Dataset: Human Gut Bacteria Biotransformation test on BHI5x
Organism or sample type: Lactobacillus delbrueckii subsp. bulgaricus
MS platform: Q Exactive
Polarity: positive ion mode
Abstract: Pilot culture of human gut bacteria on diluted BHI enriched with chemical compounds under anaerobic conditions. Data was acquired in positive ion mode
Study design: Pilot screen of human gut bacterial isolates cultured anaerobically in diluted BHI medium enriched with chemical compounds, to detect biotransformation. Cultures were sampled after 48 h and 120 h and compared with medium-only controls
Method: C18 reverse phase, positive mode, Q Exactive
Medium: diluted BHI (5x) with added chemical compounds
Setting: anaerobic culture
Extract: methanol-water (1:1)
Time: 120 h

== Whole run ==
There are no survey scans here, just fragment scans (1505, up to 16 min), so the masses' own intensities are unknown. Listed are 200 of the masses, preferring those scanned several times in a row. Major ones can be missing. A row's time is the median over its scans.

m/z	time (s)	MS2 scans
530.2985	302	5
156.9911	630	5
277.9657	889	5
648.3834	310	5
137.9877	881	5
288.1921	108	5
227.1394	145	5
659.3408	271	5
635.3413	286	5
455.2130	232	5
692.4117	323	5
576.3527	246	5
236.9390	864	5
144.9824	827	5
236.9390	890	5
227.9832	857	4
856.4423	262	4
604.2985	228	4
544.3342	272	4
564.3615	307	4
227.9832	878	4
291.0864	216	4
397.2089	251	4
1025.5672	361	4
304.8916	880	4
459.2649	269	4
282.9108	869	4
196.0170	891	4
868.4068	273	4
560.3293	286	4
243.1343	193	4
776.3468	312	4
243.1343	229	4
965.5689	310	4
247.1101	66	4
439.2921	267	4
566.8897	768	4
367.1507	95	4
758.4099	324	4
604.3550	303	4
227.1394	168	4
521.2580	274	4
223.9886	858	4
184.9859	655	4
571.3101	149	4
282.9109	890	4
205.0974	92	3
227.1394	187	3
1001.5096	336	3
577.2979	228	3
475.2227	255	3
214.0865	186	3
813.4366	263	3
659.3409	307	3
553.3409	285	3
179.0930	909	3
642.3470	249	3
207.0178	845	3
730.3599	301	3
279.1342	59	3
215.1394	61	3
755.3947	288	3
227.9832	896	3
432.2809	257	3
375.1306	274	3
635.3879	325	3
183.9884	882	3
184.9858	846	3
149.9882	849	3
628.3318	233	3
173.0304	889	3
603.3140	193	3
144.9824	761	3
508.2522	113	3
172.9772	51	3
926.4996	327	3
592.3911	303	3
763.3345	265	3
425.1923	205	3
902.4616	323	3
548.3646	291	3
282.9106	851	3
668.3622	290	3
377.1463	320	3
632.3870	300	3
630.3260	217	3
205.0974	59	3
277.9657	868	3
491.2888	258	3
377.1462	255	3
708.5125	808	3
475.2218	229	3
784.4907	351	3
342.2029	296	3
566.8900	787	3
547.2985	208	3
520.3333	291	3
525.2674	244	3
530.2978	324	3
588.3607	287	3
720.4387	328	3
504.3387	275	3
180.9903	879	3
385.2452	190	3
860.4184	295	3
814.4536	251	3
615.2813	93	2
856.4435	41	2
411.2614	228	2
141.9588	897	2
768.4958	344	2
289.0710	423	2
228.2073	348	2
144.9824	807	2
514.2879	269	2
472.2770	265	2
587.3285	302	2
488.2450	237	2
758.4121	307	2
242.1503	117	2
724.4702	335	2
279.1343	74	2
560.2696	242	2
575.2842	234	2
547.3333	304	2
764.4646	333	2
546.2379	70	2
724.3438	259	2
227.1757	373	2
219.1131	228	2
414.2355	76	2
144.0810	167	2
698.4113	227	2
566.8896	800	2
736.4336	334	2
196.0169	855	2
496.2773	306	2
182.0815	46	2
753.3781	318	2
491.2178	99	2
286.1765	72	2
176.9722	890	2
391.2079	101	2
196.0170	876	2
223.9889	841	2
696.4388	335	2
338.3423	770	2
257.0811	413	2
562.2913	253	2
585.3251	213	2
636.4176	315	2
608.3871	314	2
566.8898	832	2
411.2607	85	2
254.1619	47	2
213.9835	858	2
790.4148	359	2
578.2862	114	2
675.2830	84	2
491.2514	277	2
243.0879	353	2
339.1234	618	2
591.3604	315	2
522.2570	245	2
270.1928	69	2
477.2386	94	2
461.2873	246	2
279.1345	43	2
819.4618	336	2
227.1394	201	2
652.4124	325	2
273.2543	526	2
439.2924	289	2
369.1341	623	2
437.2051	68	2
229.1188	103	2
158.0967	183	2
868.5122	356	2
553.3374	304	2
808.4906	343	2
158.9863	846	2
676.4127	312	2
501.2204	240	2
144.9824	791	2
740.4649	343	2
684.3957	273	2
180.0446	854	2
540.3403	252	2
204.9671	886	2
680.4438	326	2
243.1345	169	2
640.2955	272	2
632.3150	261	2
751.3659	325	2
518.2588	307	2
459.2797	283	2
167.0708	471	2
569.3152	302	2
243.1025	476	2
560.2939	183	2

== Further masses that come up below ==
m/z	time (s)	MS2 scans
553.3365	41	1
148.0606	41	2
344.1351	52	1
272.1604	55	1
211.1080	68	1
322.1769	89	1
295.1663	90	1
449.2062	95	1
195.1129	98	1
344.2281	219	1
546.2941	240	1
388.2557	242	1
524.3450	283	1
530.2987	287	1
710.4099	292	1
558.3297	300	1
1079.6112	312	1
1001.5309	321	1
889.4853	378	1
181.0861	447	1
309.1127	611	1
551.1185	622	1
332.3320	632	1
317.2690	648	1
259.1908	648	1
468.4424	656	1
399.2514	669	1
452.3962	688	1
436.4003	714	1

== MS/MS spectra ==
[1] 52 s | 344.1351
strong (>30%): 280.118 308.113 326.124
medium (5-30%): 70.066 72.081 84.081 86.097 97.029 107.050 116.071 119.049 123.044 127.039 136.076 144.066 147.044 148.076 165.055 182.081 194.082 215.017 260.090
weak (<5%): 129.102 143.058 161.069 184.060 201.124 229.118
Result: [M+H]+ of C15H21NO8; probably N-Fructosyl tyrosine, O=C(O)C(Cc1ccc(O)cc1)NCC1(O)OC(CO)C(O)C1O or a near isomer. Estimated probability 0.87. Class: Carboxylic acids and derivatives.
Possible structures for C15H21NO8 [M+H]+ (probability): N-Fructosyl tyrosine, O=C(O)C(Cc1ccc(O)cc1)NCC1(O)OC(CO)C(O)C1O, p=0.27; N-(1-deoxy-fructopyranos-1-yl)-tyrosine betaine, O=C(O)C(Cc1ccc(O)cc1)NCC1(O)OCC(O)C(O)C1O, p=0.15; O=C(O)C(Cc1ccc(O)cc1)NCC(=O)C(O)C(O)C(O)CO, p=0.03; not listed, p=0.55
Assigned peaks: m/z 326.124 C15H20NO7+; m/z 308.113 C15H18NO6+; m/z 280.118 C14H18NO5+; m/z 194.082 C10H12NO3+; m/z 184.060 C8H10NO4+; m/z 182.081 C9H12NO3+; m/z 165.055 C9H9O3+; m/z 148.076 C9H10NO+; m/z 147.044 C9H7O2+; m/z 144.066 C6H10NO3+; m/z 136.076 C8H10NO+; m/z 127.039 C6H7O3+; m/z 123.044 C7H7O2+; m/z 119.049 C8H7O+; m/z 116.071 C5H10NO2+; m/z 107.050 C7H7O+; m/z 97.029 C5H5O2+; m/z 86.097 C5H12N+; m/z 84.081 C5H10N+; m/z 72.081 C4H10N+; m/z 70.066 C4H8N+

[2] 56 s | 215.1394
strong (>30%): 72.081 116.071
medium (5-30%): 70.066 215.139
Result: [M+H]+ of Valylproline (C10H18N2O3); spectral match. CC(C)C(N)C(=O)N1CCCC1C(=O)O. Class: Organic acids and derivatives / Carboxylic acids and derivatives.
Assigned peaks: m/z 215.139 precursor; m/z 116.071 C5H10NO2+ (*N1CCCC1C(=O)O); m/z 72.081 C4H10N+ valine immonium; m/z 70.066 C4H8N+ pyrrolinium (proline/pyrrolidine immonium)

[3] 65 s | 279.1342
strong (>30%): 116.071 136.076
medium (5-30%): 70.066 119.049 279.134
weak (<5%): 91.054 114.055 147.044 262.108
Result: C14H18N2O4, seen as [M+H]+. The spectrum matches tyrosyl-proline, NC(Cc1ccc(O)cc1)C(=O)N1CCCC1C(=O)O (MSI level 2). Belongs to Organic acids and derivatives > Carboxylic acids and derivatives.
Assigned peaks: m/z 279.134 precursor; m/z 262.108 C14H16NO4+; m/z 147.044 C9H7O2+; m/z 136.076 C8H10NO+ tyrosine immonium; m/z 119.049 C8H7O+; m/z 116.071 C5H10NO2+ (*N1CCCC1C(=O)O); m/z 114.055 C5H8NO2+ (*N1CCCC1C(=O)O); m/z 91.054 C7H7+ benzyl/tropylium; m/z 70.066 C4H8N+ pyrrolinium (proline/pyrrolidine immonium)

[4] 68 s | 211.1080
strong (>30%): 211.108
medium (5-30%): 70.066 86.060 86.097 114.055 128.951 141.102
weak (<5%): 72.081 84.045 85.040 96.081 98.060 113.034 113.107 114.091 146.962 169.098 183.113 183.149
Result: [M+H]+ of C10H14N2O3; a weak lead is Cyclic-Pro-hyp, O=C1C2CC(O)CN2C(=O)C2CCCN12 or something close to it. Estimated probability 0.69. Class: Carboxylic acids and derivatives.
Assigned peaks: m/z 211.108 precursor; m/z 183.113 C9H15N2O2+; m/z 169.098 C8H13N2O2+; m/z 141.102 C7H13N2O+; m/z 114.055 C5H8NO2+; m/z 113.107 C6H13N2+; m/z 113.034 C4H5N2O2+; m/z 98.060 C5H8NO+; m/z 86.097 C5H12N+; m/z 86.060 C4H8NO+; m/z 85.040 C3H5N2O+; m/z 84.045 C4H6NO+; m/z 72.081 C4H10N+; m/z 70.066 C4H8N+

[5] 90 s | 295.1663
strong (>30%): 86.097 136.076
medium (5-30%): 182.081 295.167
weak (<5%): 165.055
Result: [M+H]+ of C15H22N2O4; a weak lead is H-Leu-Tyr-OH, CC(C)CC(N)C(=O)NC(Cc1ccc(O)cc1)C(=O)O or something close to it. Estimated probability 0.65. Class: Carboxylic acids and derivatives.
Assigned peaks: m/z 295.167 precursor; m/z 182.081 C9H12NO3+; m/z 165.055 C9H9O3+; m/z 136.076 C8H10NO+; m/z 86.097 C5H12N+

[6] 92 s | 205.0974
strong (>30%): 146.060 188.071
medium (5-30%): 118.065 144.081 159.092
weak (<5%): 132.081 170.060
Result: C11H12N2O2, seen as [M+H]+. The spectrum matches Tryptophan, NC(Cc1c[nH]c2ccccc12)C(=O)O (MSI level 2). Ambiguous: O=C(O)CNCc1c[nH]c2ccccc12 fits too.
Assigned peaks: m/z 188.071 C11H10NO2+; m/z 170.060 C11H8NO+; m/z 159.092 C10H11N2+; m/z 146.060 C9H8NO+; m/z 144.081 C10H10N+; m/z 132.081 C9H10N+; m/z 118.065 C8H8N+

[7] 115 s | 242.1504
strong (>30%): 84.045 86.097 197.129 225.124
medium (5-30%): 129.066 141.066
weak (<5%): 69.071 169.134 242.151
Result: [M+H]+ of C11H19N3O3; a weak lead is CC(C)CC1NC(=O)C(CCC(N)=O)NC1=O or something close to it. Estimated probability 0.64. Class: Carboxylic acids and derivatives.
Assigned peaks: m/z 242.151 precursor; m/z 225.124 C11H17N2O3+; m/z 197.129 C10H17N2O2+; m/z 141.066 C6H9N2O2+; m/z 129.066 C5H9N2O2+; m/z 86.097 C5H12N+; m/z 84.045 C4H6NO+

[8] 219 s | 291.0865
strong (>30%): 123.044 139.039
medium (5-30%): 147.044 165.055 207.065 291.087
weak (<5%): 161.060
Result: C15H14O6, seen as [M+H]+. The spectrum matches epicatechin, C1(c2ccc(O)c(O)c2)Oc2cc(O)cc(O)c2CC1O (MSI level 2). Ambiguous: 3`,4,4`,5,7-Pentahydroxyflavan (Oc1cc(O)c2c(c1)OC(c1ccc(O)c(O)c1)CC2O) fits too. Belongs to Phenylpropanoids and polyketides > Flavonoids.
Assigned peaks: m/z 291.087 precursor; m/z 207.065 C11H11O4+; m/z 165.055 C9H9O3+; m/z 161.060 C10H9O2+; m/z 147.044 C9H7O2+; m/z 139.039 C7H7O3+; m/z 123.044 C7H7O2+

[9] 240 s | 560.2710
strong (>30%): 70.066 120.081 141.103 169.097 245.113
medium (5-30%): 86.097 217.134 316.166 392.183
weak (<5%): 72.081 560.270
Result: [M+H]+ of C27H37N5O8; probably CC(N)C(=O)N1CCCC1C(=O)NC(Cc1ccccc1)C(=O)N1CCCC1C(=O)NC(CCC(=O)O)C(=O)O or a near isomer. Estimated probability 0.77. Class: Polypeptides.
Assigned peaks: m/z 560.270 precursor; m/z 392.183 C19H26N3O6+; m/z 316.166 C17H22N3O3+; m/z 245.113 C10H17N2O5+; m/z 217.134 C13H17N2O+; m/z 169.097 C8H13N2O2+; m/z 141.103 C7H13N2O+; m/z 120.081 C8H10N+; m/z 86.097 C5H12N+; m/z 70.066 C4H8N+

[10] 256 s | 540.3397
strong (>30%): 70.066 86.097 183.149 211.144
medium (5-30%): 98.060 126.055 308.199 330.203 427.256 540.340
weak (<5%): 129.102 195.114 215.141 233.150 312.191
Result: [M+H]+ of C26H45N5O7; a weak lead is CCC(C)C(N)C(=O)N1CCCC1C(=O)N1CCCC1C(=O)NC(CC(C)C)C(=O)NC(C(=O)O)C(C)O or something close to it. Estimated probability 0.52. Class: Polypeptides.
Possible structures for C26H45N5O7 [M+H]+ (probability): CCC(C)C(N)C(=O)N1CCCC1C(=O)N1CCCC1C(=O)NC(CC(C)C)C(=O)NC(C(=O)O)C(C)O, p=0.28; CCC(C)C(N)C(=O)N1CCCC1C(=O)N1CCCC1C(=O)NC(C(=O)NC(C(=O)O)C(C)O)C(C)CC (in silico), p=0.03; CC(C)CC(N)C(=O)N1CCCC1C(=O)N1CCCC1C(=O)NC(CC(C)C)C(=O)NC(C(=O)O)C(C)O (in silico), p=0.03; not listed, p=0.66
Assigned peaks: m/z 540.340 precursor; m/z 427.256 C20H35N4O6+; m/z 330.203 C15H28N3O5+; m/z 312.191 C15H26N3O4+; m/z 211.144 C11H19N2O2+; m/z 195.114 C10H15N2O2+; m/z 183.149 C10H19N2O+; m/z 126.055 C6H8NO2+; m/z 98.060 C5H8NO+; m/z 86.097 C5H12N+; m/z 70.066 C4H8N+

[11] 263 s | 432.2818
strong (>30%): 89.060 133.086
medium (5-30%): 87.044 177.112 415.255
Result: [M+NH4]+ of C18H38O10, probably Nonaethylene glycol, OCCOCCOCCOCCOCCOCCOCCOCCOCCO. Estimated probability 0.88. Class: Organooxygen compounds.
Possible structures for C18H38O10 [M+NH4]+ (probability): Nonaethylene glycol, OCCOCCOCCOCCOCCOCCOCCOCCOCCO, p=0.88; not listed, p=0.12
Assigned peaks: m/z 415.255 C18H39O10+; m/z 177.112 C8H17O4+ (*CCOCCOCCOCCO); m/z 133.086 C6H13O3+ (*CCOCCOCCO); m/z 89.060 C4H9O2+ (*CCOCCO); m/z 87.044 C4H7O2+

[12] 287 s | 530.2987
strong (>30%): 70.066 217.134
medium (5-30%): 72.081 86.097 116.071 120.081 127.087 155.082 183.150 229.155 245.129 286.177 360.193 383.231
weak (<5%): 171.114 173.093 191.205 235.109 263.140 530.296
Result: [M+H]+ of C27H39N5O6; a weak lead is CCC(C)C(NC(=O)C1CCCN1C(=O)CNC(=O)C1CCCN1C(=O)C(N)Cc1ccccc1)C(=O)O or something close to it. Estimated probability 0.53. Class: Polypeptides.
Possible structures for C27H39N5O6 [M+H]+ (probability): CCC(C)C(NC(=O)C1CCCN1C(=O)CNC(=O)C1CCCN1C(=O)C(N)Cc1ccccc1)C(=O)O, p=0.40; CC(C)CC(NC(=O)C1CCCN1C(=O)CNC(=O)C1CCCN1C(=O)C(N)Cc1ccccc1)C(=O)O (in silico), p=0.04; not listed, p=0.56
Assigned peaks: m/z 530.296 precursor; m/z 360.193 C19H26N3O4+; m/z 286.177 C13H24N3O4+; m/z 245.129 C14H17N2O2+; m/z 229.155 C11H21N2O3+; m/z 217.134 C13H17N2O+; m/z 183.150 C10H19N2O+; m/z 155.082 C7H11N2O2+; m/z 127.087 C6H11N2O+; m/z 120.081 C8H10N+; m/z 116.071 C5H10NO2+; m/z 86.097 C5H12N+; m/z 72.081 C4H10N+; m/z 70.066 C4H8N+

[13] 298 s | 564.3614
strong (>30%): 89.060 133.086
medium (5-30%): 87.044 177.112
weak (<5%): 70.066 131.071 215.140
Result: Tentative: dodecaethylene glycol (C24H50O13, [M+NH4]+), OCCOCCOCCOCCOCCOCCOCCOCCOCCOCCOCCOCCO, or a close isomer.
Assigned peaks: m/z 177.112 C8H17O4+; m/z 133.086 C6H13O3+; m/z 131.071 C6H11O3+; m/z 89.060 C4H9O2+; m/z 87.044 C4H7O2+

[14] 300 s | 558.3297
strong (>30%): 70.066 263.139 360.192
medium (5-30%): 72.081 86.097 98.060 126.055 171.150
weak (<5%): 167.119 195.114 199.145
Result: [M+H]+ of C29H43N5O6; probably CC(C)C(N)C(=O)NC(C(=O)N1CCCC1C(=O)N1CCCC1C(=O)NC(Cc1ccccc1)C(=O)O)C(C)C or a near isomer. Estimated probability 0.78. Class: Polypeptides.
Assigned peaks: m/z 360.192 C19H26N3O4+; m/z 263.139 C14H19N2O3+; m/z 199.145 C10H19N2O2+; m/z 171.150 C9H19N2O+; m/z 126.055 C6H8NO2+; m/z 98.060 C5H8NO+; m/z 86.097 C5H12N+; m/z 72.081 C4H10N+; m/z 70.066 C4H8N+

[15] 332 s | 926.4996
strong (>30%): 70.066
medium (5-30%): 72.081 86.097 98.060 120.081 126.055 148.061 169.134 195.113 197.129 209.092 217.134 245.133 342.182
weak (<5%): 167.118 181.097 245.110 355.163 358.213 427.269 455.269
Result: [M+H]+ of C45H67N9O12; a weak lead is CCC(C)C(NC(=O)C(Cc1ccccc1)NC(=O)C1CCCN1C(=O)C1CCCN1C(=O)C(N)C(C)C)C(=O)NC(CCC(N)=O)C(=O)N1CCCC1C(=O)NC(CCC(=O)O)C(=O)O or something close to it. Estimated probability 0.52.
Possible structures for C45H67N9O12 [M+H]+ (probability): CCC(C)C(NC(=O)C(Cc1ccccc1)NC(=O)C1CCCN1C(=O)C1CCCN1C(=O)C(N)C(C)C)C(=O)NC(CCC(N)=O)C(=O)N1CCCC1C(=O)NC(CCC(=O)O)C(=O)O, p=0.15; CC(C)CC(NC(=O)C(Cc1ccccc1)NC(=O)C1CCCN1C(=O)C1CCCN1C(=O)C(N)C(C)C)C(=O)NC(CCC(N)=O)C(=O)N1CCCC1C(=O)NC(CCC(=O)O)C(=O)O (in silico), p=0.04; not listed, p=0.81
Assigned peaks: m/z 342.182 C19H24N3O3+; m/z 245.133 C19H17+; m/z 217.134 C13H17N2O+; m/z 209.092 C10H13N2O3+; m/z 197.129 C10H17N2O2+; m/z 195.113 C10H15N2O2+; m/z 169.134 C9H17N2O+; m/z 148.061 C5H10NO4+; m/z 126.055 C6H8NO2+; m/z 120.081 C8H10N+; m/z 98.060 C5H8NO+; m/z 86.097 C5H12N+; m/z 72.081 C4H10N+; m/z 70.066 C4H8N+

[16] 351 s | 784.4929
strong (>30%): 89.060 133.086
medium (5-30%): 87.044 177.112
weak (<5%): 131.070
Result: [M+NH4]+ of C34H70O18, probably HO-PEG17-OH, OCCOCCOCCOCCOCCOCCOCCOCCOCCOCCOCCOCCOCCOCCOCCOCCOCCO. Estimated probability 0.87. Class: Organooxygen compounds.
Possible structures for C34H70O18 [M+NH4]+ (probability): HO-PEG17-OH, OCCOCCOCCOCCOCCOCCOCCOCCOCCOCCOCCOCCOCCOCCOCCOCCOCCO, p=0.87; not listed, p=0.13
Assigned peaks: m/z 177.112 C8H17O4+ (*CCOCCOCCOCCO); m/z 133.086 C6H13O3+ (*CCOCCOCCO); m/z 131.070 C6H11O3+; m/z 89.060 C4H9O2+ (*CCOCCO); m/z 87.044 C4H7O2+

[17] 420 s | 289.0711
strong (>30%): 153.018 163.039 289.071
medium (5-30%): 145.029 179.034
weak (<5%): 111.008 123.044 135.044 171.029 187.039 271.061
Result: [M+H]+ of C15H12O6; probably Eriodictyol, O=C1CC(c2ccc(O)c(O)c2)Oc2cc(O)cc(O)c21 or a near isomer. Estimated probability 0.89. Class: Linear 1,3-diarylpropanoids.
Possible structures for C15H12O6 [M+H]+ (probability): Eriodictyol, O=C1CC(c2ccc(O)c(O)c2)Oc2cc(O)cc(O)c21, p=0.47; 2',3,4,4',6'-pentahydroxychalcone, O=C(C=Cc1ccc(O)c(O)c1)c1c(O)cc(O)cc1O, p=0.22; not listed, p=0.31
Assigned peaks: m/z 289.071 precursor; m/z 271.061 C15H11O5+; m/z 187.039 C11H7O3+; m/z 179.034 C9H7O4+; m/z 163.039 C9H7O3+; m/z 153.018 C7H5O4+; m/z 145.029 C9H5O2+; m/z 135.044 C8H7O2+; m/z 111.008 C5H3O3+

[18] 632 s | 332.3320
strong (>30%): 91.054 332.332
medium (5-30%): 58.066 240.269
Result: [M]+ of C23H42N: Benzyl-dimethyl-tetradecylammonium, CCCCCCCCCCCCCC[N+](C)(C)Cc1ccccc1, or an isomer much like it. Estimated probability 0.97. Class: Benzene and substituted derivatives.
Assigned peaks: m/z 332.332 precursor; m/z 240.269 C16H34N+; m/z 91.054 C7H7+; m/z 58.066 C3H8N+

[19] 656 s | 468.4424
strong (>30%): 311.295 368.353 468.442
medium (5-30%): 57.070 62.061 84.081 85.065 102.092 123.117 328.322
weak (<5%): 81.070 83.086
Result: [M+H]+ of C29H57NO3; probably CCCCCCCCCCCCCCCCCC(=O)OCCN1C(C)(C)CC(O)CC1(C)C or a near isomer. Estimated probability 0.72. Class: Fatty Acyls.
Assigned peaks: m/z 468.442 precursor; m/z 368.353 C23H46NO2+; m/z 328.322 C20H42NO2+; m/z 311.295 C20H39O2+; m/z 123.117 C9H15+; m/z 102.092 C5H12NO+; m/z 85.065 C5H9O+; m/z 84.081 C5H10N+; m/z 62.061 C2H8NO+; m/z 57.070 C4H9+

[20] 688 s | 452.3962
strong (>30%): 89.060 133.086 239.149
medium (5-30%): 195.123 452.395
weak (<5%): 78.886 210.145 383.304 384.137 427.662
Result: [M+NH4]+ of C24H50O6; probably CCCCCCCCCCCCCCOCCOCCOCCOCCOCCO or a near isomer. Estimated probability 0.74. Class: Organooxygen compounds.
Assigned peaks: m/z 452.395 precursor; m/z 239.149 C10H23O6+; m/z 195.123 C8H19O5+

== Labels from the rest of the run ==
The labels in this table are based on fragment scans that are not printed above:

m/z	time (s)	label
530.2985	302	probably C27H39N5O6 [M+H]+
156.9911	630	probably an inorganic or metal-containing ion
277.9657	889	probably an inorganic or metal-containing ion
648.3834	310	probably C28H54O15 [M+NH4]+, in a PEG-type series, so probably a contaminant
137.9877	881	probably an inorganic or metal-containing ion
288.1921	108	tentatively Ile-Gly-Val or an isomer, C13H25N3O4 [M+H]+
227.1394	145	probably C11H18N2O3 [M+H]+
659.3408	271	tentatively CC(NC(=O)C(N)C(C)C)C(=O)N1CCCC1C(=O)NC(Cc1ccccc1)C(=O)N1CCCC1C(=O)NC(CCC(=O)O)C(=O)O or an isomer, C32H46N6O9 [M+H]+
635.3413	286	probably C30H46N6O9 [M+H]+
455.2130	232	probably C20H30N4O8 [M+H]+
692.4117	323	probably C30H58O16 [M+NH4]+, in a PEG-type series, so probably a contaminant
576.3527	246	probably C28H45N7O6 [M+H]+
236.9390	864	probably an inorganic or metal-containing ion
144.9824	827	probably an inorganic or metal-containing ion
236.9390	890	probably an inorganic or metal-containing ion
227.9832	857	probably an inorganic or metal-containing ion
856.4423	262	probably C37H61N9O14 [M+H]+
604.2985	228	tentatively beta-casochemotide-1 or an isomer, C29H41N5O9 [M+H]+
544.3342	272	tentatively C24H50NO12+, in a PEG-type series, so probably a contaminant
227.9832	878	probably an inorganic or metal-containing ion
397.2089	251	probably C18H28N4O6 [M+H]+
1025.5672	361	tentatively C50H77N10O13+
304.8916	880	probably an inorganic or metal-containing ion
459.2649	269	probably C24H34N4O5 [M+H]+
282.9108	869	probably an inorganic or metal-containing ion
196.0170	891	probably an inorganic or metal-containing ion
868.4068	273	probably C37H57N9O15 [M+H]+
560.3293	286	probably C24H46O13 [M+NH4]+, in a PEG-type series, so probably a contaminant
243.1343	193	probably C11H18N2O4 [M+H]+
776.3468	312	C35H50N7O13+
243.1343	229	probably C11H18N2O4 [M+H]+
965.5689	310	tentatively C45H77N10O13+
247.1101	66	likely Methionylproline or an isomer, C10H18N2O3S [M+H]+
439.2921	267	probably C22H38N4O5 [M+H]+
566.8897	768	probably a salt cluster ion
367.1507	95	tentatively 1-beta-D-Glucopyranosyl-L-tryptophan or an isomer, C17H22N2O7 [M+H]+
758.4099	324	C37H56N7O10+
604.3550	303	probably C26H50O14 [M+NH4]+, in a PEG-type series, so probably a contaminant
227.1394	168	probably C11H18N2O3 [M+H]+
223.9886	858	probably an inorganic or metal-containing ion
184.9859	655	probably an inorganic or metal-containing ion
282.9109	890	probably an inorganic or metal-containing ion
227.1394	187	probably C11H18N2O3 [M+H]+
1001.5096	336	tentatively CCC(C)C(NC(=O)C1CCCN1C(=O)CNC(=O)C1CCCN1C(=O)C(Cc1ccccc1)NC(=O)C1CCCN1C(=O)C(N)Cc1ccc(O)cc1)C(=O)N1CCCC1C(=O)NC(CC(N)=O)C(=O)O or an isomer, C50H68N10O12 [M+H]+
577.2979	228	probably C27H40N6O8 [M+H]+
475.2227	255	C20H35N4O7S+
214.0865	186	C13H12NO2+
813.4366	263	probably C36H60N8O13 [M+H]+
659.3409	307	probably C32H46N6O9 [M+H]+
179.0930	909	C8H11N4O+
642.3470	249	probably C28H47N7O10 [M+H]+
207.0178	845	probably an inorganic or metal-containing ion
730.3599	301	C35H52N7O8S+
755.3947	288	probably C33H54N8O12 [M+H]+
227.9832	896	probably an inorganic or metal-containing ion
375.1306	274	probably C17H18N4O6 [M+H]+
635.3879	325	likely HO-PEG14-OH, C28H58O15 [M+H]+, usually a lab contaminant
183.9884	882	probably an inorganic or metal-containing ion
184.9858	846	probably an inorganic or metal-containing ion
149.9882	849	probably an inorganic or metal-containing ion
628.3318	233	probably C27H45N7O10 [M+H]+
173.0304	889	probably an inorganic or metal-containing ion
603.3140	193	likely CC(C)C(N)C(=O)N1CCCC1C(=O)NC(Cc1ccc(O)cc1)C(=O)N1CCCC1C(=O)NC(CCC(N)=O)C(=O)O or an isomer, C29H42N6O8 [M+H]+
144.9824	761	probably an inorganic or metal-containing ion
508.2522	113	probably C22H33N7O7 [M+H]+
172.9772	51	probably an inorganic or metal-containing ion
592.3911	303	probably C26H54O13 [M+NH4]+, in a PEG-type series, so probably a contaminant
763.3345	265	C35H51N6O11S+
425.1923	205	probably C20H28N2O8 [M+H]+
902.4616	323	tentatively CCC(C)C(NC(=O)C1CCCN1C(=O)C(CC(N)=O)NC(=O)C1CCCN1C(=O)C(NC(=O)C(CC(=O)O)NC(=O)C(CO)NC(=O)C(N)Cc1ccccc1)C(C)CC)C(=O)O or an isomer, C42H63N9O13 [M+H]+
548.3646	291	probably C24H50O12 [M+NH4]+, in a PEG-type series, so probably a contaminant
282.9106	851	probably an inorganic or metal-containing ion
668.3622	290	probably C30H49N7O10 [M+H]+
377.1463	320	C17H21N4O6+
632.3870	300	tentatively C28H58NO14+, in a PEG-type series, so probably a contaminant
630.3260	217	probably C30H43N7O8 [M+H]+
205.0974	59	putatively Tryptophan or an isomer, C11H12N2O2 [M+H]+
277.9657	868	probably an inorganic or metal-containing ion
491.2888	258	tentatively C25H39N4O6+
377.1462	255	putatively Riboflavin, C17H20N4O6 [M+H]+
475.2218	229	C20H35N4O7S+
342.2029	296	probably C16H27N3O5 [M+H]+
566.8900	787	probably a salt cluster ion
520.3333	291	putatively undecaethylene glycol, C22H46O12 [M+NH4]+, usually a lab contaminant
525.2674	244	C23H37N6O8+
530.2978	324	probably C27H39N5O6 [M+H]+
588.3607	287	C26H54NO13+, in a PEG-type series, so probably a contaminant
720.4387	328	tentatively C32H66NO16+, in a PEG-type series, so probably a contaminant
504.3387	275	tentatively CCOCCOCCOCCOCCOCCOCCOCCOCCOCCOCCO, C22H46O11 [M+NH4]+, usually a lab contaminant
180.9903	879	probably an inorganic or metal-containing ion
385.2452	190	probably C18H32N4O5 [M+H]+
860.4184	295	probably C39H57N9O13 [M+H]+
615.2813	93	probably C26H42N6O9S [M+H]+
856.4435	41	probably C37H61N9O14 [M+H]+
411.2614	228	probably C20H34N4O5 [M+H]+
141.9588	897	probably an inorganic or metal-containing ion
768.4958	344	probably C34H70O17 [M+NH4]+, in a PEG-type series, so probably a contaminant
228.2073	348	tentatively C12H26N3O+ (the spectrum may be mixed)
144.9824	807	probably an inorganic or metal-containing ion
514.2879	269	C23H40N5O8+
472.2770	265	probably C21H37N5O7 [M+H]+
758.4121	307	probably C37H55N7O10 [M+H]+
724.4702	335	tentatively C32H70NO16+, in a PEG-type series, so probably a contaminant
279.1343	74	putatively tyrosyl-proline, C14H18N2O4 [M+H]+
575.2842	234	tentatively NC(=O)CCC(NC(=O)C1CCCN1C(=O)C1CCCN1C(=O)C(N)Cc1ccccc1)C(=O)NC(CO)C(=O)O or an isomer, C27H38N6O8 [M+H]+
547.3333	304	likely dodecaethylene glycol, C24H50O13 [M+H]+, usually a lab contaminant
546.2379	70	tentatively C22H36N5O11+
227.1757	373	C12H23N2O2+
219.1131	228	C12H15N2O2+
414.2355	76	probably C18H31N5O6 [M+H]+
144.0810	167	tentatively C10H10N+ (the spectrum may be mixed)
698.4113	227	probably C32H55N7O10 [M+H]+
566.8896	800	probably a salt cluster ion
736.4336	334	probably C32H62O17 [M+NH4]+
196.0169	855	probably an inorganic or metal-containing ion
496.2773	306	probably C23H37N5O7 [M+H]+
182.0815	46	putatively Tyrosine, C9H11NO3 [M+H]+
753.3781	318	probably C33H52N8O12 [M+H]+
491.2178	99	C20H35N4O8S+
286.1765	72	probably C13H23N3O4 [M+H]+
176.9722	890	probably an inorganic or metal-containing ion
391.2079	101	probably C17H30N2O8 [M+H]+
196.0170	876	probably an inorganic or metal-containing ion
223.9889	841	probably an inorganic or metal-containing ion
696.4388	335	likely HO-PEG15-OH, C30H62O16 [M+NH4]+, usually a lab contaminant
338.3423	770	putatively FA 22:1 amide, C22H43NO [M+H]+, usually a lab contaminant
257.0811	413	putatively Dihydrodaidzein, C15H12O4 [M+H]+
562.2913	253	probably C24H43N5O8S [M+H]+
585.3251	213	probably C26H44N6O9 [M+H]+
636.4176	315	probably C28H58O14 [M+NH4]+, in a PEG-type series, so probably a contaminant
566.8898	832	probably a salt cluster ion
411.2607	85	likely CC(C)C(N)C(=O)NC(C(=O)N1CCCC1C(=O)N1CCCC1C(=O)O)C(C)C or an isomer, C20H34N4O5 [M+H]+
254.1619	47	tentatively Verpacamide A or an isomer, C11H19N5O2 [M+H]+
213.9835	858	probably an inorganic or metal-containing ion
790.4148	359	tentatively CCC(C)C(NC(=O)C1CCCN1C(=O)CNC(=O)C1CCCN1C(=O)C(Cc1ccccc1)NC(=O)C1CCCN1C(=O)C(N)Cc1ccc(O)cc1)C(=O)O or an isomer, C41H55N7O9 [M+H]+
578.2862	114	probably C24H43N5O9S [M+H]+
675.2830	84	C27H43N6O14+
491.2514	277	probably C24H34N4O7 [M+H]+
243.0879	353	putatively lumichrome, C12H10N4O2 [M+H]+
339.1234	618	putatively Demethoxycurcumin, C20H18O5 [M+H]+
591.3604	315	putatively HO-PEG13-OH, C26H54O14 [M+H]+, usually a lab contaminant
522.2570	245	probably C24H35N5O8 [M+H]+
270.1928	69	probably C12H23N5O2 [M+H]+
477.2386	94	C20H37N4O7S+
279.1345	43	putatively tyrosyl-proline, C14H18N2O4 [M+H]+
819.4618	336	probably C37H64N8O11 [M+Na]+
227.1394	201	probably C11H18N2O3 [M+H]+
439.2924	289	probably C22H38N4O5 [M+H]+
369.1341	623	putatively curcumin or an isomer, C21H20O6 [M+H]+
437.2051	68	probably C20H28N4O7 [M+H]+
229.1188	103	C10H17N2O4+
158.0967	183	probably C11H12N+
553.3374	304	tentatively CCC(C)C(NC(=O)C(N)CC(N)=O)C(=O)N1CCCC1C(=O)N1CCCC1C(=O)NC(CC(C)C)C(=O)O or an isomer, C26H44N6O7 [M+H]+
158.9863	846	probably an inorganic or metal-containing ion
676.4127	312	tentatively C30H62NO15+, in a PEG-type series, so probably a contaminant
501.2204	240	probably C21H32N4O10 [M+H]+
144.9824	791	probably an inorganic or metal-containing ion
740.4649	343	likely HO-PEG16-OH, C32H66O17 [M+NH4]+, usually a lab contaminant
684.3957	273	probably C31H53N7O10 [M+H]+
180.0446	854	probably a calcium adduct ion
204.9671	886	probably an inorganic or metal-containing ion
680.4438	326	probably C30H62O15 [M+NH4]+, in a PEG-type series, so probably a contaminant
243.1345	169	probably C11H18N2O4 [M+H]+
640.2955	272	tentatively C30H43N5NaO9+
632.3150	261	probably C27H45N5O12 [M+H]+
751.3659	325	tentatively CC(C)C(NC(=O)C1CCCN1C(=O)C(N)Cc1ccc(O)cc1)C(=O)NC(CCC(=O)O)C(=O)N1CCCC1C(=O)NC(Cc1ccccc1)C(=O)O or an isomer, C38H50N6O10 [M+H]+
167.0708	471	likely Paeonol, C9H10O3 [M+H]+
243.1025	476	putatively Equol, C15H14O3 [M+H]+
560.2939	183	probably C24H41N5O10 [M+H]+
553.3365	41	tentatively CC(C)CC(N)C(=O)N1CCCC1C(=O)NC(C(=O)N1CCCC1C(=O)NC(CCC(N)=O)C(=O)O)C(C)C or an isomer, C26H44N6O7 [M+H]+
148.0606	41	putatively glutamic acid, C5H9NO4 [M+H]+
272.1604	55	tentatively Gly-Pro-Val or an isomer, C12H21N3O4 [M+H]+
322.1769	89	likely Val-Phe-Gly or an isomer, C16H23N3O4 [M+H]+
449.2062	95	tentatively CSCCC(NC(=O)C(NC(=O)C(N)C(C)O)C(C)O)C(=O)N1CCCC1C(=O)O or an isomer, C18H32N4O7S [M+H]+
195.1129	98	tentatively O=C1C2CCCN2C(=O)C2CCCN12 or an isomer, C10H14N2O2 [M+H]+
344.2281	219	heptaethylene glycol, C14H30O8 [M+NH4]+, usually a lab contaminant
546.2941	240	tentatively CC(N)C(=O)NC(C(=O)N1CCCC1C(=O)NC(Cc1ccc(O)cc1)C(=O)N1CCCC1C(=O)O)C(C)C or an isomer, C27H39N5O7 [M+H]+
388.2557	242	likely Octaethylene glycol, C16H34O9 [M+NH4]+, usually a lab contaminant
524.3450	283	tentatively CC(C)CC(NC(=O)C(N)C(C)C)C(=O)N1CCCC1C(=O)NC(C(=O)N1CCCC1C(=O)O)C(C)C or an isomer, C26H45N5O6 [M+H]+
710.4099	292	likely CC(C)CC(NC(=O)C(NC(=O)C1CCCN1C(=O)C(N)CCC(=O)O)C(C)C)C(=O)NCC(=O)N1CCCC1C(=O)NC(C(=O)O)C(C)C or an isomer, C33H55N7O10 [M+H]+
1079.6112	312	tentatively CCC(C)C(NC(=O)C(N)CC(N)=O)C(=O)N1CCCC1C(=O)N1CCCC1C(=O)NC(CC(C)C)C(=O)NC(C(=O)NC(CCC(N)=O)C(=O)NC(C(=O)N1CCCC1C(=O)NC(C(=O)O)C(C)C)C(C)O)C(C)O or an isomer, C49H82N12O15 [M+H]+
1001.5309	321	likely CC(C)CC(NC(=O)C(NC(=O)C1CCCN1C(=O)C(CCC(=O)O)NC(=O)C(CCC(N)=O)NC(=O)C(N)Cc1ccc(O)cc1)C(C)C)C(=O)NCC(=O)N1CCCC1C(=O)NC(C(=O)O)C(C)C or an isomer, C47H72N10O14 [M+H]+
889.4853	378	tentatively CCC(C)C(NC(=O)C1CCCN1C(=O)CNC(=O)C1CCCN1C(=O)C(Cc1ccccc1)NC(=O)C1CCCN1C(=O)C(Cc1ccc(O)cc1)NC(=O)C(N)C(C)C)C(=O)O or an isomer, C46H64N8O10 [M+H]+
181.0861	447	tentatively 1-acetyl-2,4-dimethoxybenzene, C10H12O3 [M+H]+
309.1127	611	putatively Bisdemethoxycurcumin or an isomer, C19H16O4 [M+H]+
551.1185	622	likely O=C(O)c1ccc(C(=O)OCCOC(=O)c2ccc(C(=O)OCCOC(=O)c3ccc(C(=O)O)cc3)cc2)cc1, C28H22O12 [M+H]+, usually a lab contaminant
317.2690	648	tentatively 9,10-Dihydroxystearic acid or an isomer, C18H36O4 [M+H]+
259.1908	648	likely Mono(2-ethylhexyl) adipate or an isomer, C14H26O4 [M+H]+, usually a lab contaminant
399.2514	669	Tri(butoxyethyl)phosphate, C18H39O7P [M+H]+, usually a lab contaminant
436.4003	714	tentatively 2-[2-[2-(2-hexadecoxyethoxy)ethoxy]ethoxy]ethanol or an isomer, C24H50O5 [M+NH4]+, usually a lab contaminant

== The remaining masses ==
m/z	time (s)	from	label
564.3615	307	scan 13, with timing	probably [M+NH4]+ of the molecule that gives 547.3333 (likely dodecaethylene glycol), usually a lab contaminant
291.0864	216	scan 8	putatively epicatechin or an isomer, C15H14O6 [M+H]+
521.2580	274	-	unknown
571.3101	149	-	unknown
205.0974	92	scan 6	putatively Tryptophan or an isomer, C11H12N2O2 [M+H]+
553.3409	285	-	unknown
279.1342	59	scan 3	putatively tyrosyl-proline, C14H18N2O4 [M+H]+
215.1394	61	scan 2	putatively Valylproline, C10H18N2O3 [M+H]+
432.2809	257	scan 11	likely Nonaethylene glycol, C18H38O10 [M+NH4]+, usually a lab contaminant
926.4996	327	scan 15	tentatively CCC(C)C(NC(=O)C(Cc1ccccc1)NC(=O)C1CCCN1C(=O)C1CCCN1C(=O)C(N)C(C)C)C(=O)NC(CCC(N)=O)C(=O)N1CCCC1C(=O)NC(CCC(=O)O)C(=O)O or an isomer, C45H67N9O12 [M+H]+
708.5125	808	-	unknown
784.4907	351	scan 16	likely HO-PEG17-OH, C34H70O18 [M+NH4]+, usually a lab contaminant
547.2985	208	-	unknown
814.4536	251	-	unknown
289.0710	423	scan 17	likely Eriodictyol or an isomer, C15H12O6 [M+H]+
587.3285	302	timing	probably [M+H]+ of the molecule that gives 604.3550 (C26H50O14), in a PEG-type series, so probably a contaminant
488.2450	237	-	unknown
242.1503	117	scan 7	tentatively CC(C)CC1NC(=O)C(CCC(N)=O)NC1=O or an isomer, C11H19N3O3 [M+H]+
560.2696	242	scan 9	likely CC(N)C(=O)N1CCCC1C(=O)NC(Cc1ccccc1)C(=O)N1CCCC1C(=O)NC(CCC(=O)O)C(=O)O or an isomer, C27H37N5O8 [M+H]+
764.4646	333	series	likely a PEG-type polymer or detergent, in a series 44.026 Da apart in neutral mass
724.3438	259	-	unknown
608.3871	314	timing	probably [M+NH4]+ of the molecule that gives 591.3604 (putatively HO-PEG13-OH), usually a lab contaminant
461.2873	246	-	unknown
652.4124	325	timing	probably [M+NH4]+ of the molecule that gives 635.3879 (likely HO-PEG14-OH), usually a lab contaminant
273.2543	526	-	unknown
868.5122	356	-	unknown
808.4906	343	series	likely a PEG-type polymer or detergent, in a series 44.026 Da apart in neutral mass
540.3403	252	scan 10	tentatively CCC(C)C(N)C(=O)N1CCCC1C(=O)N1CCCC1C(=O)NC(CC(C)C)C(=O)NC(C(=O)O)C(C)O or an isomer, C26H45N5O7 [M+H]+
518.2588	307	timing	probably [M+Na]+ of the molecule that gives 496.2773 (C23H37N5O7)
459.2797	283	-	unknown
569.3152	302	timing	probably [M+Na]+ of the molecule that gives 547.3333 (likely dodecaethylene glycol), usually a lab contaminant
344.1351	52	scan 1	likely N-Fructosyl tyrosine or an isomer, C15H21NO8 [M+H]+
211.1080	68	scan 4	tentatively Cyclic-Pro-hyp or an isomer, C10H14N2O3 [M+H]+
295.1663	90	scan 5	tentatively H-Leu-Tyr-OH or an isomer, C15H22N2O4 [M+H]+
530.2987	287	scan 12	tentatively CCC(C)C(NC(=O)C1CCCN1C(=O)CNC(=O)C1CCCN1C(=O)C(N)Cc1ccccc1)C(=O)O or an isomer, C27H39N5O6 [M+H]+
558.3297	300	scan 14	likely CC(C)C(N)C(=O)NC(C(=O)N1CCCC1C(=O)N1CCCC1C(=O)NC(Cc1ccccc1)C(=O)O)C(C)C or an isomer, C29H43N5O6 [M+H]+
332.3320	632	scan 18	Benzyl-dimethyl-tetradecylammonium or an isomer, C23H42N [M]+, usually a lab contaminant
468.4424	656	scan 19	likely CCCCCCCCCCCCCCCCCC(=O)OCCN1C(C)(C)CC(O)CC1(C)C or an isomer, C29H57NO3 [M+H]+, usually a lab contaminant
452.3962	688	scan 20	likely CCCCCCCCCCCCCCOCCOCCOCCOCCOCCO or an isomer, C24H50O6 [M+NH4]+, usually a lab contaminant

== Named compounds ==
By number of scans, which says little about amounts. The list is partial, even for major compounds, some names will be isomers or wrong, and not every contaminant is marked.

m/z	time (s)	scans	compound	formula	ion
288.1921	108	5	tentatively Ile-Gly-Val or an isomer	C13H25N3O4	[M+H]+
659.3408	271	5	tentatively CC(NC(=O)C(N)C(C)C)C(=O)N1CCCC1C(=O)NC(Cc1ccccc1)C(=O)N1CCCC1C(=O)NC(CCC(=O)O)C(=O)O or an isomer	C32H46N6O9	[M+H]+
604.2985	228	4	tentatively beta-casochemotide-1 or an isomer	C29H41N5O9	[M+H]+
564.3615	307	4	likely dodecaethylene glycol, usually a lab contaminant	C24H50O13	probably [M+NH4]+
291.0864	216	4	putatively epicatechin or an isomer	C15H14O6	[M+H]+
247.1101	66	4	likely Methionylproline or an isomer	C10H18N2O3S	[M+H]+
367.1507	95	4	tentatively 1-beta-D-Glucopyranosyl-L-tryptophan or an isomer	C17H22N2O7	[M+H]+
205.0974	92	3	putatively Tryptophan or an isomer	C11H12N2O2	[M+H]+
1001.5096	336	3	tentatively CCC(C)C(NC(=O)C1CCCN1C(=O)CNC(=O)C1CCCN1C(=O)C(Cc1ccccc1)NC(=O)C1CCCN1C(=O)C(N)Cc1ccc(O)cc1)C(=O)N1CCCC1C(=O)NC(CC(N)=O)C(=O)O or an isomer	C50H68N10O12	[M+H]+
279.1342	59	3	putatively tyrosyl-proline	C14H18N2O4	[M+H]+
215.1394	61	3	putatively Valylproline	C10H18N2O3	[M+H]+
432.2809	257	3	likely Nonaethylene glycol, usually a lab contaminant	C18H38O10	[M+NH4]+
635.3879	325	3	likely HO-PEG14-OH, usually a lab contaminant	C28H58O15	[M+H]+
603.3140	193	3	likely CC(C)C(N)C(=O)N1CCCC1C(=O)NC(Cc1ccc(O)cc1)C(=O)N1CCCC1C(=O)NC(CCC(N)=O)C(=O)O or an isomer	C29H42N6O8	[M+H]+
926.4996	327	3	tentatively CCC(C)C(NC(=O)C(Cc1ccccc1)NC(=O)C1CCCN1C(=O)C1CCCN1C(=O)C(N)C(C)C)C(=O)NC(CCC(N)=O)C(=O)N1CCCC1C(=O)NC(CCC(=O)O)C(=O)O or an isomer	C45H67N9O12	[M+H]+
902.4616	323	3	tentatively CCC(C)C(NC(=O)C1CCCN1C(=O)C(CC(N)=O)NC(=O)C1CCCN1C(=O)C(NC(=O)C(CC(=O)O)NC(=O)C(CO)NC(=O)C(N)Cc1ccccc1)C(C)CC)C(=O)O or an isomer	C42H63N9O13	[M+H]+
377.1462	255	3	putatively Riboflavin	C17H20N4O6	[M+H]+
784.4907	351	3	likely HO-PEG17-OH, usually a lab contaminant	C34H70O18	[M+NH4]+
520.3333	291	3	putatively undecaethylene glycol, usually a lab contaminant	C22H46O12	[M+NH4]+
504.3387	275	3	tentatively CCOCCOCCOCCOCCOCCOCCOCCOCCOCCOCCO, usually a lab contaminant	C22H46O11	[M+NH4]+
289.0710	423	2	likely Eriodictyol or an isomer	C15H12O6	[M+H]+
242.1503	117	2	tentatively CC(C)CC1NC(=O)C(CCC(N)=O)NC1=O or an isomer	C11H19N3O3	[M+H]+
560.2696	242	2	likely CC(N)C(=O)N1CCCC1C(=O)NC(Cc1ccccc1)C(=O)N1CCCC1C(=O)NC(CCC(=O)O)C(=O)O or an isomer	C27H37N5O8	[M+H]+
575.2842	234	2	tentatively NC(=O)CCC(NC(=O)C1CCCN1C(=O)C1CCCN1C(=O)C(N)Cc1ccccc1)C(=O)NC(CO)C(=O)O or an isomer	C27H38N6O8	[M+H]+
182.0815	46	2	putatively Tyrosine	C9H11NO3	[M+H]+
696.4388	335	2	likely HO-PEG15-OH, usually a lab contaminant	C30H62O16	[M+NH4]+
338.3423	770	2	putatively FA 22:1 amide, usually a lab contaminant	C22H43NO	[M+H]+
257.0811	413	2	putatively Dihydrodaidzein	C15H12O4	[M+H]+
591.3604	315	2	putatively HO-PEG13-OH, usually a lab contaminant	C26H54O14	[M+H]+
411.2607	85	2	likely CC(C)C(N)C(=O)NC(C(=O)N1CCCC1C(=O)N1CCCC1C(=O)O)C(C)C or an isomer	C20H34N4O5	[M+H]+
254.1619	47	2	tentatively Verpacamide A or an isomer	C11H19N5O2	[M+H]+
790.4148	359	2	tentatively CCC(C)C(NC(=O)C1CCCN1C(=O)CNC(=O)C1CCCN1C(=O)C(Cc1ccccc1)NC(=O)C1CCCN1C(=O)C(N)Cc1ccc(O)cc1)C(=O)O or an isomer	C41H55N7O9	[M+H]+
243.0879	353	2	putatively lumichrome	C12H10N4O2	[M+H]+
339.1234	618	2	putatively Demethoxycurcumin	C20H18O5	[M+H]+
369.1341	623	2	putatively curcumin or an isomer	C21H20O6	[M+H]+
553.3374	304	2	tentatively CCC(C)C(NC(=O)C(N)CC(N)=O)C(=O)N1CCCC1C(=O)N1CCCC1C(=O)NC(CC(C)C)C(=O)O or an isomer	C26H44N6O7	[M+H]+
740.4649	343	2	likely HO-PEG16-OH, usually a lab contaminant	C32H66O17	[M+NH4]+
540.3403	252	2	tentatively CCC(C)C(N)C(=O)N1CCCC1C(=O)N1CCCC1C(=O)NC(CC(C)C)C(=O)NC(C(=O)O)C(C)O or an isomer	C26H45N5O7	[M+H]+
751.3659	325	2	tentatively CC(C)C(NC(=O)C1CCCN1C(=O)C(N)Cc1ccc(O)cc1)C(=O)NC(CCC(=O)O)C(=O)N1CCCC1C(=O)NC(Cc1ccccc1)C(=O)O or an isomer	C38H50N6O10	[M+H]+
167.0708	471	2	likely Paeonol	C9H10O3	[M+H]+
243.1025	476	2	putatively Equol	C15H14O3	[M+H]+
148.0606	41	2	putatively glutamic acid	C5H9NO4	[M+H]+
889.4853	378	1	tentatively CCC(C)C(NC(=O)C1CCCN1C(=O)CNC(=O)C1CCCN1C(=O)C(Cc1ccccc1)NC(=O)C1CCCN1C(=O)C(Cc1ccc(O)cc1)NC(=O)C(N)C(C)C)C(=O)O or an isomer	C46H64N8O10	[M+H]+
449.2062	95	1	tentatively CSCCC(NC(=O)C(NC(=O)C(N)C(C)O)C(C)O)C(=O)N1CCCC1C(=O)O or an isomer	C18H32N4O7S	[M+H]+
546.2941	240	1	tentatively CC(N)C(=O)NC(C(=O)N1CCCC1C(=O)NC(Cc1ccc(O)cc1)C(=O)N1CCCC1C(=O)O)C(C)C or an isomer	C27H39N5O7	[M+H]+
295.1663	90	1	tentatively H-Leu-Tyr-OH or an isomer	C15H22N2O4	[M+H]+
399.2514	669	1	Tri(butoxyethyl)phosphate, usually a lab contaminant	C18H39O7P	[M+H]+
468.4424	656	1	likely CCCCCCCCCCCCCCCCCC(=O)OCCN1C(C)(C)CC(O)CC1(C)C or an isomer, usually a lab contaminant	C29H57NO3	[M+H]+
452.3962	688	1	likely CCCCCCCCCCCCCCOCCOCCOCCOCCOCCO or an isomer, usually a lab contaminant	C24H50O6	[M+NH4]+
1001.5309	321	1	likely CC(C)CC(NC(=O)C(NC(=O)C1CCCN1C(=O)C(CCC(=O)O)NC(=O)C(CCC(N)=O)NC(=O)C(N)Cc1ccc(O)cc1)C(C)C)C(=O)NCC(=O)N1CCCC1C(=O)NC(C(=O)O)C(C)C or an isomer	C47H72N10O14	[M+H]+
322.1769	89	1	likely Val-Phe-Gly or an isomer	C16H23N3O4	[M+H]+
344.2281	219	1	heptaethylene glycol, usually a lab contaminant	C14H30O8	[M+NH4]+
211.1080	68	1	tentatively Cyclic-Pro-hyp or an isomer	C10H14N2O3	[M+H]+
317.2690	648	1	tentatively 9,10-Dihydroxystearic acid or an isomer	C18H36O4	[M+H]+
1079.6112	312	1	tentatively CCC(C)C(NC(=O)C(N)CC(N)=O)C(=O)N1CCCC1C(=O)N1CCCC1C(=O)NC(CC(C)C)C(=O)NC(C(=O)NC(CCC(N)=O)C(=O)NC(C(=O)N1CCCC1C(=O)NC(C(=O)O)C(C)C)C(C)O)C(C)O or an isomer	C49H82N12O15	[M+H]+
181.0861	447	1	tentatively 1-acetyl-2,4-dimethoxybenzene	C10H12O3	[M+H]+
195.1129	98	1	tentatively O=C1C2CCCN2C(=O)C2CCCN12 or an isomer	C10H14N2O2	[M+H]+
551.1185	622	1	likely O=C(O)c1ccc(C(=O)OCCOC(=O)c2ccc(C(=O)OCCOC(=O)c3ccc(C(=O)O)cc3)cc2)cc1, usually a lab contaminant	C28H22O12	[M+H]+
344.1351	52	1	likely N-Fructosyl tyrosine or an isomer	C15H21NO8	[M+H]+
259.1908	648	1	likely Mono(2-ethylhexyl) adipate or an isomer, usually a lab contaminant	C14H26O4	[M+H]+
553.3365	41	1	tentatively CC(C)CC(N)C(=O)N1CCCC1C(=O)NC(C(=O)N1CCCC1C(=O)NC(CCC(N)=O)C(=O)O)C(C)C or an isomer	C26H44N6O7	[M+H]+
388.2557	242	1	likely Octaethylene glycol, usually a lab contaminant	C16H34O9	[M+NH4]+
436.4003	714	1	tentatively 2-[2-[2-(2-hexadecoxyethoxy)ethoxy]ethoxy]ethanol or an isomer, usually a lab contaminant	C24H50O5	[M+NH4]+
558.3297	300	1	likely CC(C)C(N)C(=O)NC(C(=O)N1CCCC1C(=O)N1CCCC1C(=O)NC(Cc1ccccc1)C(=O)O)C(C)C or an isomer	C29H43N5O6	[M+H]+
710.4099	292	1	likely CC(C)CC(NC(=O)C(NC(=O)C1CCCN1C(=O)C(N)CCC(=O)O)C(C)C)C(=O)NCC(=O)N1CCCC1C(=O)NC(C(=O)O)C(C)C or an isomer	C33H55N7O10	[M+H]+
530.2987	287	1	tentatively CCC(C)C(NC(=O)C1CCCN1C(=O)CNC(=O)C1CCCN1C(=O)C(N)Cc1ccccc1)C(=O)O or an isomer	C27H39N5O6	[M+H]+
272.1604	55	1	tentatively Gly-Pro-Val or an isomer	C12H21N3O4	[M+H]+
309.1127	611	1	putatively Bisdemethoxycurcumin or an isomer	C19H16O4	[M+H]+
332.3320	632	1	Benzyl-dimethyl-tetradecylammonium or an isomer, usually a lab contaminant	C23H42N	[M]+
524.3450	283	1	tentatively CC(C)CC(NC(=O)C(N)C(C)C)C(=O)N1CCCC1C(=O)NC(C(=O)N1CCCC1C(=O)O)C(C)C or an isomer	C26H45N5O6	[M+H]+